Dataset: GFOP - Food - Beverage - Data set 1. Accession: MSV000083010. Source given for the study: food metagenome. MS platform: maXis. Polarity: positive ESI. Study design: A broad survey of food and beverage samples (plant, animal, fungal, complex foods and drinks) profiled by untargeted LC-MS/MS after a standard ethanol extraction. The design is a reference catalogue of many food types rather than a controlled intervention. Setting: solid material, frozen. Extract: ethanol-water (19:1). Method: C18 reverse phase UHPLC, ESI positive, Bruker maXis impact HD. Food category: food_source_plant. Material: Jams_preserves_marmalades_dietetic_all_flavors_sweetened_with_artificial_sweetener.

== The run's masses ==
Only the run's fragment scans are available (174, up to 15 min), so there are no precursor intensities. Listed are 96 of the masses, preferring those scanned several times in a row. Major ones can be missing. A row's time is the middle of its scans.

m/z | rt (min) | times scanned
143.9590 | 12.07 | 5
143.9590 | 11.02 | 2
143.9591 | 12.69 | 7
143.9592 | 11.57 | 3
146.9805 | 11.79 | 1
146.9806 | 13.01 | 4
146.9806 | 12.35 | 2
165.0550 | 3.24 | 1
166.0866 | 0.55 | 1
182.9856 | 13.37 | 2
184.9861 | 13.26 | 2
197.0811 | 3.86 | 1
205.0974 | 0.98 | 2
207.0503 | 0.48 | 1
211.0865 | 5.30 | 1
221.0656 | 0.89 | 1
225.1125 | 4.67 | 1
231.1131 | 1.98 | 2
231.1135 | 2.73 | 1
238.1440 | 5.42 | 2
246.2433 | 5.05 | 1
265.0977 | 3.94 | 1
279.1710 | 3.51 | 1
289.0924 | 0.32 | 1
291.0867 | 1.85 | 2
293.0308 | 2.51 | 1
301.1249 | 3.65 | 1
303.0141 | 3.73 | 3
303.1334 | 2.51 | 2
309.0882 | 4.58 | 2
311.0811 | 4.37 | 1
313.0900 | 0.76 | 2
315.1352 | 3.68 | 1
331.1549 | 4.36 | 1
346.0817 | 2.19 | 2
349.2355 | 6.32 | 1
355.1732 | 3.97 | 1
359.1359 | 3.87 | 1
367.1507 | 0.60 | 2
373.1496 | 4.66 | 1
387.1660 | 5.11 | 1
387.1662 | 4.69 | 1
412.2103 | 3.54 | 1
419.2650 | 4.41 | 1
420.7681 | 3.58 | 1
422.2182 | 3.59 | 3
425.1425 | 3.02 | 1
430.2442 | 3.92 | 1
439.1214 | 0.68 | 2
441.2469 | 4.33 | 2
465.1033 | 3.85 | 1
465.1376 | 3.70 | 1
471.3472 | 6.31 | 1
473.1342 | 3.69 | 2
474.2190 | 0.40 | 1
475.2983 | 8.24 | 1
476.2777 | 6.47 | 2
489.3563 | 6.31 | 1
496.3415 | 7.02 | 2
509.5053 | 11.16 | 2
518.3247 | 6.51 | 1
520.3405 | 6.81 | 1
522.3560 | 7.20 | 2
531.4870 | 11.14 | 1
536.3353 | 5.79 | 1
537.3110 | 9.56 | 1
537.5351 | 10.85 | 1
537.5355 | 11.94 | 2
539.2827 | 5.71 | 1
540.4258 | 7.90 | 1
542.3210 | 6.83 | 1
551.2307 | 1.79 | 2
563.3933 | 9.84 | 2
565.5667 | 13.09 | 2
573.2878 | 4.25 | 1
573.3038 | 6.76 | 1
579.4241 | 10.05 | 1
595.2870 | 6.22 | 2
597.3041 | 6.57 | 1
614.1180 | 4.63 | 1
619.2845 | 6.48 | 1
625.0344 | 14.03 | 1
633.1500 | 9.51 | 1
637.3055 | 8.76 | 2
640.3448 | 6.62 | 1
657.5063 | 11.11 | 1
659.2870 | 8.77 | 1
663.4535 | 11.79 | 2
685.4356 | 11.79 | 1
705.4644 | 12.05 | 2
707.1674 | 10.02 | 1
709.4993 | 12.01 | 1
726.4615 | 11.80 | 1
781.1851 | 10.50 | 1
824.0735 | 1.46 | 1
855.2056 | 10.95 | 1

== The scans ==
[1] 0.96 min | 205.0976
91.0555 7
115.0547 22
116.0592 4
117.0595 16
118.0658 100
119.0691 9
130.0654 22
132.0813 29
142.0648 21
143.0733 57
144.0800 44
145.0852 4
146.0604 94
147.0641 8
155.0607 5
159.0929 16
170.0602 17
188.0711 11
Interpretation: Tryptophan, C11H12N2O2, [M+H]+, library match (level 2). SMILES NC(Cc1c[nH]c2ccccc12)C(=O)O. Class: Organoheterocyclic compounds > Indoles and derivatives.
Assigned peaks:
  91.0555 C7H7+
  115.0547 C9H7+ (loss of C2H6N2O2)
  118.0658 C8H8N+ (piece *c1c[nH]c2ccccc12)
  130.0654 C9H8N+ indolylmethyl (quinolinium)
  132.0813 C9H10N+ (piece *Cc1c[nH]c2ccccc12)
  142.0648 C10H8N+ (loss of CH5NO2)
  143.0733 C10H9N+•
  146.0604 C9H8NO+ (loss of C2H5NO)
  159.0929 C10H11N2+ tryptophan immonium
  170.0602 C11H8NO+ (loss of H2O + NH3)
  188.0711 C11H10NO2+ (loss of NH3)

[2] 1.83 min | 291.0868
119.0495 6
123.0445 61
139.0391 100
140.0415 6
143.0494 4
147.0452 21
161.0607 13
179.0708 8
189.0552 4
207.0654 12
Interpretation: [M+H]+ of epicatechin (C15H14O6); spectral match. Oc1ccc(C2Oc3cc(O)cc(O)c3CC2O)cc1O Ambiguous: 3`,4,4`,5,7-Pentahydroxyflavan (Oc1cc(O)c2c(c1)OC(c1ccc(O)c(O)c1)CC2O) fits too. Belongs to Phenylpropanoids and polyketides > Flavonoids.
Assigned peaks:
  119.0495 C8H7O+
  123.0445 C7H7O2+
  139.0391 C7H7O3+
  143.0494 C10H7O+
  147.0452 C9H7O2+
  161.0607 C10H9O2+
  179.0708 C10H11O3+
  189.0552 C11H9O3+
  207.0654 C11H11O4+ (loss of C4H4O2)

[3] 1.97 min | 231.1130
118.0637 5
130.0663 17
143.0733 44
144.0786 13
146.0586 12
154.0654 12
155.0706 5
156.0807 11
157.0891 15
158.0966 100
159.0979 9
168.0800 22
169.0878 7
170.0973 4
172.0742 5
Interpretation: [M+H]+ of Tetrahydroharman-3-carboxylic acid (C13H14N2O2); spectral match. CC1NC(C(=O)O)Cc2c1[nH]c1ccccc21. Belongs to Alkaloids and derivatives > Harmala alkaloids.
Assigned peaks:
  130.0663 C9H8N+ indolylmethyl (quinolinium)
  143.0733 C10H9N+•
  154.0654 C11H8N+ (loss of C2H7NO2)
  156.0807 C11H10N+ (loss of C2H5NO2)
  157.0891 C11H11N+•
  158.0966 C11H12N+ (loss of C2H3NO2)
  170.0973 C12H12N+ (loss of CH3NO2)

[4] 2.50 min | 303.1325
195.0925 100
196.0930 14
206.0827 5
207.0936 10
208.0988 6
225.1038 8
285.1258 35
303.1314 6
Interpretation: Tentatively Aspergillspin B, OCC(O)C(O)CC(O)c1nccc2c1[nH]c1ccccc12 (C16H18N2O4, [M+H]+). Class: Harmala alkaloids.
Possible structures for C16H18N2O4 [M+H]+ (probability):
  Aspergillspin B, OCC(O)C(O)CC(O)c1nccc2c1[nH]c1ccccc12 (0.63)
  not listed (0.37)
Assigned peaks:
  195.0925 C13H11N2+
  206.0827 C11H12NO3+ (loss of C5H7NO)
  225.1038 C14H13N2O+ (loss of C2H6O3)
  285.1258 C16H17N2O3+ (loss of H2O)
  303.1314 precursor

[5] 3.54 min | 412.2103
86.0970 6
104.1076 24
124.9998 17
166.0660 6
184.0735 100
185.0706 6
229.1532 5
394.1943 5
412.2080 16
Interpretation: A weak lead: LPC 9:1;O, C17H34NO8P, [M+H]+.
Assigned peaks:
  86.0970 C5H12N+
  104.1076 C5H14NO+
  124.9998 C2H6O4P+
  166.0660 C12H8N+
  184.0735 C5H15NO4P+
  412.2080 precursor

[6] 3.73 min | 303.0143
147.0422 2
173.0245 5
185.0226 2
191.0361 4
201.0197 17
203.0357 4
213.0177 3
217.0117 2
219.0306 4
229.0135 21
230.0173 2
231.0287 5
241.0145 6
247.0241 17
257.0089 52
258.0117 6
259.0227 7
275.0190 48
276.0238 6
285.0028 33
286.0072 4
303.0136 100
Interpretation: C14H6O8, seen as [M+H]+. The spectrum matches Ellagic acid, O=c1oc2c(O)c(O)cc3c(=O)oc4c(O)c(O)cc1c4c23 (MSI level 2). Belongs to Phenylpropanoids and polyketides > Tannins.
Assigned peaks:
  219.0306 C11H7O5+ (loss of C3O3)
  231.0287 C12H7O5+ (loss of C2O3)
  247.0241 C12H7O6+ (loss of C2O2)
  275.0190 C13H7O7+ (loss of CO)
  303.0136 precursor

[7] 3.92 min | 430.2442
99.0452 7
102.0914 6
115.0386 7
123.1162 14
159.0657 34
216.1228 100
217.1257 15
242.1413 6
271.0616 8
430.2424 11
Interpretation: Likely COC(=O)CCC(=O)OCCN1C(C)(C)CC(OC(=O)CCC(=O)OC)CC1(C)C (C21H35NO8, [M+H]+). Class: Carboxylic acids and derivatives.
Possible structures for C21H35NO8 [M+H]+ (probability):
  COC(=O)CCC(=O)OCCN1C(C)(C)CC(OC(=O)CCC(=O)OC)CC1(C)C (0.78)
  not listed (0.22)
Assigned peaks:
  99.0452 C5H7O2+
  102.0914 C5H12NO+
  115.0386 C5H7O3+ (piece *C(=O)CCC(=O)OC)
  159.0657 C7H11O4+ (piece *CCOC(=O)CCC(=O)OC)
  216.1228 C10H18NO4+
  430.2424 precursor

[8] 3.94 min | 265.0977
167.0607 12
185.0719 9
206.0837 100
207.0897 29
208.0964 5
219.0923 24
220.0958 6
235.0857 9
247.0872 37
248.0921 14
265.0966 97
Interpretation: Likely Perlolyrine, OCc1ccc(-c2nccc3c2[nH]c2ccccc23)o1 (C16H12N2O2, [M+H]+).
Possible structures for C16H12N2O2 [M+H]+ (probability):
  Perlolyrine, OCc1ccc(-c2nccc3c2[nH]c2ccccc23)o1 (0.74)
  not listed (0.26)
Assigned peaks:
  167.0607 C11H7N2+ (piece *c1nccc2c1[nH]c1ccccc12)
  185.0719 C11H9N2O+ (loss of C5H4O)
  206.0837 C14H10N2+•
  219.0923 C15H11N2+ (loss of CH2O2)
  247.0872 C16H11N2O+ (loss of H2O)
  265.0966 precursor

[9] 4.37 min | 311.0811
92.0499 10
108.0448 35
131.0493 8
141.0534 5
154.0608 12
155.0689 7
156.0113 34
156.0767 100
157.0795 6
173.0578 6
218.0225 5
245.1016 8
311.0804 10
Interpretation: Likely Sulfadimethoxine, COc1cc(NS(=O)(=O)c2ccc(N)cc2)nc(OC)n1 (C12H14N4O4S, [M+H]+). Class: Benzene and substituted derivatives.
Possible structures for C12H14N4O4S [M+H]+ (probability):
  Sulfadimethoxine, COc1cc(NS(=O)(=O)c2ccc(N)cc2)nc(OC)n1 (0.78)
  sulphamoprine, COc1cc(OC)nc(NS(=O)(=O)c2ccc(N)cc2)n1 (0.09)
  Sulfadoxine, COc1ncnc(NS(=O)(=O)c2ccc(N)cc2)c1OC (0.05)
  not listed (0.08)
Assigned peaks:
  92.0499 C6H6N+ (piece *c1ccc(N)cc1)
  108.0448 C6H6NO+
  131.0493 C9H7O+
  154.0608 C6H8N3O2+ (piece *Nc1cc(OC)nc(OC)n1)
  156.0113 C6H6NO2S+ (piece *S(=O)(=O)c1ccc(N)cc1)
  156.0767 C6H10N3O2+ (piece *Nc1cc(OC)nc(OC)n1)

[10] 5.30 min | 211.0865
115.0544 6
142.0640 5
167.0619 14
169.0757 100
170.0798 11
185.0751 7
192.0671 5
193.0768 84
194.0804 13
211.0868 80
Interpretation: [M+H]+, C13H10N2O, c1(C(C)=O)nccc2c1[nH]c1ccccc12, 1-acetyl beta carboline [level 2]. Compound class: Alkaloids and derivatives > Harmala alkaloids.
Assigned peaks:
  169.0757 C11H9N2+ (loss of C2H2O)
  193.0768 C13H9N2+ (loss of H2O)
  211.0868 precursor

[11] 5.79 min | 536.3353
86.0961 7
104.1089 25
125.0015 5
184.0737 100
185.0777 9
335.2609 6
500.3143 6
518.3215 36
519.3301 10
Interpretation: A weak lead: LPC 18:2;O, C26H50NO8P, [M+H]+. A better scan would help confirm this.
Assigned peaks:
  86.0961 C5H12N+
  184.0737 C5H15NO4P+
  335.2609 C21H35O3+
  500.3143 C26H47NO6P+ (loss of 2 H2O)

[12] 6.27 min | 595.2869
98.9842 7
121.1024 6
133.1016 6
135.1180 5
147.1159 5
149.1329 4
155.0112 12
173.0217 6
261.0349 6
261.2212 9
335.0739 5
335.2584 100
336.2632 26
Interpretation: Likely the lipid LPI 18:3 (C27H47O12P, [M+H]+).
Assigned peaks:
  98.9842 H4O4P+
  121.1024 C9H13+
  133.1016 C10H13+
  135.1180 C10H15+
  149.1329 C11H17+
  155.0112 C3H8O5P+
  173.0217 C3H10O6P+
  261.2212 C18H29O+
  335.0739 C9H20O11P+
  335.2584 C21H35O3+

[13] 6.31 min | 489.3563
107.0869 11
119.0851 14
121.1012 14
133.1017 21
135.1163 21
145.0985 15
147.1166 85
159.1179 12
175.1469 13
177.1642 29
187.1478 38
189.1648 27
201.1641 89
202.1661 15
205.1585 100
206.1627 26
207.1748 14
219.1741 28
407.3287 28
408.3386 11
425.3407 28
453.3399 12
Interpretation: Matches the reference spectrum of euscaphic acid. Formula C30H48O5, ion [M+H]+, structure CC1CCC2(C(=O)O)CCC3(C)C(=CCC4C5(C)CC(O)C(O)C(C)(C)C5CCC43C)C2C1(C)O. The spectrum does not separate it from arjunic acid (CC1(C)CCC2(C(=O)O)CCC3(C)C(=CCC4C5(C)CC(O)C(O)C(C)(C)C5CCC43C)C2C1O). Compound class: Lipids and lipid-like molecules / Prenol lipids.
Assigned peaks:
  119.0851 C9H11+
  121.1012 C9H13+
  133.1017 C10H13+
  135.1163 C10H15+
  147.1166 C11H15+
  159.1179 C12H15+
  177.1642 C13H21+
  187.1478 C14H19+
  189.1648 C14H21+
  201.1641 C15H21+
  205.1585 C14H21O+
  207.1748 C14H23O+
  219.1741 C15H23O+
  408.3386 C29H44O+•
  425.3407 C29H45O2+ (loss of CH2O2 + H2O)
  453.3399 C30H45O3+ (loss of 2 H2O)

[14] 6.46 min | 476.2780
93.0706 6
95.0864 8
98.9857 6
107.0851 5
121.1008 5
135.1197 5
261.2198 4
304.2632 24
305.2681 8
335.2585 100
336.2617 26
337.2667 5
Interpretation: [M+H]+ of LPE 18:3, C23H42NO7P (rule-based lipid annotation). The chain is known only by its carbons and double bonds.
Assigned peaks:
  93.0706 C7H9+
  95.0864 C7H11+
  107.0851 C8H11+
  121.1008 C9H13+
  304.2632 C20H34NO+
  335.2585 C21H35O3+

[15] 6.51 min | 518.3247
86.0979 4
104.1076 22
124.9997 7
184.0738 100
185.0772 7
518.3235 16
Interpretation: lysophosphatidylcholine; LPC 18:3; C26H48NO7P; [M+H]+.
Assigned peaks:
  104.1076 C5H14NO+
  124.9997 C2H6O4P+
  184.0738 C5H15NO4P+
  518.3235 precursor

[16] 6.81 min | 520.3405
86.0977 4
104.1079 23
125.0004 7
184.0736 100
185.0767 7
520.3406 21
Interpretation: [M+H]+ of LPC 18:2, C26H50NO7P (rule-based lipid annotation).
Assigned peaks:
  86.0977 C5H12N+
  104.1079 C5H14NO+
  125.0004 C2H6O4P+
  184.0736 C5H15NO4P+
  520.3406 precursor

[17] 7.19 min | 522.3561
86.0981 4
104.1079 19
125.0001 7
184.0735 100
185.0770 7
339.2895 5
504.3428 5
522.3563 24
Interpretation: Level 3: LPC 18:1 | C26H52NO7P | [M+H]+. The chain is known only by its carbons and double bonds.
Assigned peaks:
  104.1079 C5H14NO+
  125.0001 C2H6O4P+
  184.0735 C5H15NO4P+
  339.2895 C21H39O3+
  522.3563 precursor

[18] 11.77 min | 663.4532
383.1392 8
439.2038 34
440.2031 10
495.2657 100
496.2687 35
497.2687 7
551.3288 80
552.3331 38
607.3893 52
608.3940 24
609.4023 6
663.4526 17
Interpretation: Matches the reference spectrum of Tris(2,4-di-tert-butylphenyl)phosphate. Formula C42H63O4P, ion [M+H]+, structure CC(C)(C)c1ccc(OP(=O)(Oc2ccc(C(C)(C)C)cc2C(C)(C)C)Oc2ccc(C(C)(C)C)cc2C(C)(C)C)c(C(C)(C)C)c1. Class: Organic acids and derivatives > Organic phosphoric acids and derivatives.
Assigned peaks:
  439.2038 C26H32O4P+
  495.2657 C30H40O4P+
  551.3288 C34H48O4P+
  663.4526 precursor

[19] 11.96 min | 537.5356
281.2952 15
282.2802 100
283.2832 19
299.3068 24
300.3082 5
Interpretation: [M+H]+ of C34H68N2O2; a weak lead is N-[2-(hexadecanoylamino)ethyl]hexadecanamide, CCCCCCCCCCCCCCCC(=O)NCCNC(=O)CCCCCCCCCCCCCCC or something close to it. Class: Fatty Acyls.
Assigned peaks:
  281.2952 C18H37N2+
  282.2802 C18H36NO+
  299.3068 C18H39N2O+

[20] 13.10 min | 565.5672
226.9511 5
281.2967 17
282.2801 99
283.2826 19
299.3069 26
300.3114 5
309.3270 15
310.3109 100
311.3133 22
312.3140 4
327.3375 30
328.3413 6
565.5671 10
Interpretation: Likely N-[2-(hexadecanoylamino)ethyl]octadecanamide, CCCCCCCCCCCCCCCCCC(=O)NCCNC(=O)CCCCCCCCCCCCCCC or a close isomer (C36H72N2O2, [M+H]+). Class: Fatty Acyls.
Assigned peaks:
  281.2967 C18H37N2+
  282.2801 C18H36NO+
  299.3069 C18H39N2O+
  309.3270 C20H41N2+
  310.3109 C20H40NO+
  327.3375 C20H43N2O+
  565.5671 precursor

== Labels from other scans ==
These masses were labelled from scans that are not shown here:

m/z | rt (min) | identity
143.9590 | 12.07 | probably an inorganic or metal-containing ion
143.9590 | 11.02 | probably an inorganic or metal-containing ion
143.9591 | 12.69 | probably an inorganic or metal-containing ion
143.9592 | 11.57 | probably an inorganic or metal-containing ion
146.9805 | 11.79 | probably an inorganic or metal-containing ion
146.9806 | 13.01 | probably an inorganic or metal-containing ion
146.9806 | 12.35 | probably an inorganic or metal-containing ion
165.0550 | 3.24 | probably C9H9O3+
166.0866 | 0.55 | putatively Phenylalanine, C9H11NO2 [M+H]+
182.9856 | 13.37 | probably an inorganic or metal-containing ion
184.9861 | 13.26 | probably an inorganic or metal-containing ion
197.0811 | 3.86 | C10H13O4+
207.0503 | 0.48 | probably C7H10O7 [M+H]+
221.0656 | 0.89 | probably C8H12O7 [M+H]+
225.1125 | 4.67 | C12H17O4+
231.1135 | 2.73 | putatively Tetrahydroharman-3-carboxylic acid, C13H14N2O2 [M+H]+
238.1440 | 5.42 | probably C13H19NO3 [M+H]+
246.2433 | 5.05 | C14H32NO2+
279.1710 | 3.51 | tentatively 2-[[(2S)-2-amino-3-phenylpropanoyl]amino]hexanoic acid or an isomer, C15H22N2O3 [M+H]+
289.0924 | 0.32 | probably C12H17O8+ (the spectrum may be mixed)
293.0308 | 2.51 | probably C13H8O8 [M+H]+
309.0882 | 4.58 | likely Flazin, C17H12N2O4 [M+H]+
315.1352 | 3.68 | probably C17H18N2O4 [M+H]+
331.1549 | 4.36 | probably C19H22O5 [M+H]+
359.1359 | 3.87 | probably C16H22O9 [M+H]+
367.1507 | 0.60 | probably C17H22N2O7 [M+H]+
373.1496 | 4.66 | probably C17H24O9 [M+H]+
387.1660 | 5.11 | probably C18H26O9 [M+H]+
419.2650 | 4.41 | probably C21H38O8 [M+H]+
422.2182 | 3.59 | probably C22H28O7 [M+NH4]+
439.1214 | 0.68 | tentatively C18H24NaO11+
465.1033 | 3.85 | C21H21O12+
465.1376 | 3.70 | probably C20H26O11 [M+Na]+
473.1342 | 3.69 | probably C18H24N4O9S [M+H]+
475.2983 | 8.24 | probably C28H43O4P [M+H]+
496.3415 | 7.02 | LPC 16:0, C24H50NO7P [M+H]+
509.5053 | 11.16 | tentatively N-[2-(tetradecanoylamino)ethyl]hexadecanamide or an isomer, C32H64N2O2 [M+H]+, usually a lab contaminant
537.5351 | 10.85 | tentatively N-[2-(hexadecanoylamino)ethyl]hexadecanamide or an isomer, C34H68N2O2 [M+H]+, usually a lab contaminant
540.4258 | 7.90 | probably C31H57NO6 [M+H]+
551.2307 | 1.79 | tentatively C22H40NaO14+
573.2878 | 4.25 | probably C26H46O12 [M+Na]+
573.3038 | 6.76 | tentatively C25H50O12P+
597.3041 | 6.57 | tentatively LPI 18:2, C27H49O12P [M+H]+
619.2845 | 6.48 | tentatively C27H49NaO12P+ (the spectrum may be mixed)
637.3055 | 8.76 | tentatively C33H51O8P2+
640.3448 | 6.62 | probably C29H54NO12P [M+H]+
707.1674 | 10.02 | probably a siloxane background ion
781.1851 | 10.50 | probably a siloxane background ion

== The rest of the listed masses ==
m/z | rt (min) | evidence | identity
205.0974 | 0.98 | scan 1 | putatively Tryptophan, C11H12N2O2 [M+H]+
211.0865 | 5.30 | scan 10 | putatively 1-acetyl beta carboline, C13H10N2O [M+H]+
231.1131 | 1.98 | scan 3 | putatively Tetrahydroharman-3-carboxylic acid, C13H14N2O2 [M+H]+
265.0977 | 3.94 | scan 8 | likely Perlolyrine, C16H12N2O2 [M+H]+
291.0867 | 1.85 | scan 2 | putatively epicatechin or an isomer, C15H14O6 [M+H]+
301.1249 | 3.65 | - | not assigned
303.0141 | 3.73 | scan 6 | putatively Ellagic acid, C14H6O8 [M+H]+
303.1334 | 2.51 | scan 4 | tentatively Aspergillspin B, C16H18N2O4 [M+H]+
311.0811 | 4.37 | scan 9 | likely Sulfadimethoxine, C12H14N4O4S [M+H]+, often an added standard
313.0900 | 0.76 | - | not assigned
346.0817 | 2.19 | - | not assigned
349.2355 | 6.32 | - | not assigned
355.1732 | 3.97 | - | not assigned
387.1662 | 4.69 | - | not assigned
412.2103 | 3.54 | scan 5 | tentatively LPC 9:1;O, C17H34NO8P [M+H]+
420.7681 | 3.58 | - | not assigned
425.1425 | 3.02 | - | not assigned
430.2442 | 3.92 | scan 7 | likely COC(=O)CCC(=O)OCCN1C(C)(C)CC(OC(=O)CCC(=O)OC)CC1(C)C, C21H35NO8 [M+H]+, usually a lab contaminant
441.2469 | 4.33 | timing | probably [M+Na]+ of the molecule that gives 419.2650 (C21H38O8)
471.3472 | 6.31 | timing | probably [M+H-H2O]+ of the molecule that gives 489.3563 (putatively euscaphic acid or an isomer)
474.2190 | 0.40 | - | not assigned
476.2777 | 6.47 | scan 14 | LPE 18:3, C23H42NO7P [M+H]+
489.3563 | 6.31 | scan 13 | putatively euscaphic acid or an isomer, C30H48O5 [M+H]+
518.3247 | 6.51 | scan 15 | LPC 18:3, C26H48NO7P [M+H]+
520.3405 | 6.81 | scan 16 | LPC 18:2, C26H50NO7P [M+H]+
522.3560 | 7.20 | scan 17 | LPC 18:1, C26H52NO7P [M+H]+
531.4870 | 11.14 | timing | probably [M+Na]+ of the molecule that gives 509.5053 (C32H64N2O2), usually a lab contaminant
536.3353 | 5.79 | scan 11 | tentatively LPC 18:2;O, C26H50NO8P [M+H]+
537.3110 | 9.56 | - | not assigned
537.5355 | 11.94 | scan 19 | tentatively N-[2-(hexadecanoylamino)ethyl]hexadecanamide or an isomer, C34H68N2O2 [M+H]+, usually a lab contaminant
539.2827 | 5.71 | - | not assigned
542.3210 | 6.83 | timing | probably [M+Na]+ of the molecule that gives 520.3405 (LPC 18:2)
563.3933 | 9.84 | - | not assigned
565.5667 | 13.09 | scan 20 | likely N-[2-(hexadecanoylamino)ethyl]octadecanamide or an isomer, C36H72N2O2 [M+H]+, usually a lab contaminant
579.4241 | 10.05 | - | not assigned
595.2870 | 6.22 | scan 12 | likely LPI 18:3, C27H47O12P [M+H]+
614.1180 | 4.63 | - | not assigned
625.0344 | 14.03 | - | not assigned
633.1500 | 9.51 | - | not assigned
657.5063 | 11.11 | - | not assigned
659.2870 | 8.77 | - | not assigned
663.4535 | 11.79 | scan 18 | putatively Tris(2,4-di-tert-butylphenyl)phosphate, C42H63O4P [M+H]+, usually a lab contaminant
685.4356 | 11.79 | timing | probably [M+Na]+ of the molecule that gives 663.4535 (putatively Tris(2,4-di-tert-butylphenyl)phosphate), usually a lab contaminant
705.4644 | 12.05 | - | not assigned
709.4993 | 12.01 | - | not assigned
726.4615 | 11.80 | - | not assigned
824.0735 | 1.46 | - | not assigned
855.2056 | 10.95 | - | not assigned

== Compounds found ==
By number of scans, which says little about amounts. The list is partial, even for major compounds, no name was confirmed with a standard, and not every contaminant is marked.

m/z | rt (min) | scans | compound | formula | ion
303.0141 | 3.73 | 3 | putatively Ellagic acid | C14H6O8 | [M+H]+
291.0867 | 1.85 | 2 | putatively epicatechin or an isomer | C15H14O6 | [M+H]+
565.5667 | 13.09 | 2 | likely N-[2-(hexadecanoylamino)ethyl]octadecanamide or an isomer, usually a lab contaminant | C36H72N2O2 | [M+H]+
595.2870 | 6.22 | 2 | likely LPI 18:3 | C27H47O12P | [M+H]+
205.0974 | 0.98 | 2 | putatively Tryptophan | C11H12N2O2 | [M+H]+
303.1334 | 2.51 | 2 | tentatively Aspergillspin B | C16H18N2O4 | [M+H]+
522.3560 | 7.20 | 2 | LPC 18:1 | C26H52NO7P | [M+H]+
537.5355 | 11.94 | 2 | tentatively N-[2-(hexadecanoylamino)ethyl]hexadecanamide or an isomer, usually a lab contaminant | C34H68N2O2 | [M+H]+
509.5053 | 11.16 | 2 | tentatively N-[2-(tetradecanoylamino)ethyl]hexadecanamide or an isomer, usually a lab contaminant | C32H64N2O2 | [M+H]+
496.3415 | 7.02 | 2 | LPC 16:0 | C24H50NO7P | [M+H]+
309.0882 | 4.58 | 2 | likely Flazin | C17H12N2O4 | [M+H]+
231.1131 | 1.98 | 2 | putatively Tetrahydroharman-3-carboxylic acid | C13H14N2O2 | [M+H]+
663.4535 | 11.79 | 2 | putatively Tris(2,4-di-tert-butylphenyl)phosphate, usually a lab contaminant | C42H63O4P | [M+H]+
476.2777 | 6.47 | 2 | LPE 18:3 | C23H42NO7P | [M+H]+
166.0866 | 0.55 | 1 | putatively Phenylalanine | C9H11NO2 | [M+H]+
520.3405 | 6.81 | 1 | LPC 18:2 | C26H50NO7P | [M+H]+
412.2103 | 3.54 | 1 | tentatively LPC 9:1;O | C17H34NO8P | [M+H]+
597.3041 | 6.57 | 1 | tentatively LPI 18:2 | C27H49O12P | [M+H]+
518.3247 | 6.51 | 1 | LPC 18:3 | C26H48NO7P | [M+H]+
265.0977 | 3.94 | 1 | likely Perlolyrine | C16H12N2O2 | [M+H]+
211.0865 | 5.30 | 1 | putatively 1-acetyl beta carboline | C13H10N2O | [M+H]+
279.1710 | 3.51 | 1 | tentatively 2-[[(2S)-2-amino-3-phenylpropanoyl]amino]hexanoic acid or an isomer | C15H22N2O3 | [M+H]+
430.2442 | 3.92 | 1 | likely COC(=O)CCC(=O)OCCN1C(C)(C)CC(OC(=O)CCC(=O)OC)CC1(C)C, usually a lab contaminant | C21H35NO8 | [M+H]+
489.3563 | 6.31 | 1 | putatively euscaphic acid or an isomer | C30H48O5 | [M+H]+
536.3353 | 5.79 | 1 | tentatively LPC 18:2;O | C26H50NO8P | [M+H]+
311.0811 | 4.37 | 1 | likely Sulfadimethoxine, often an added standard | C12H14N4O4S | [M+H]+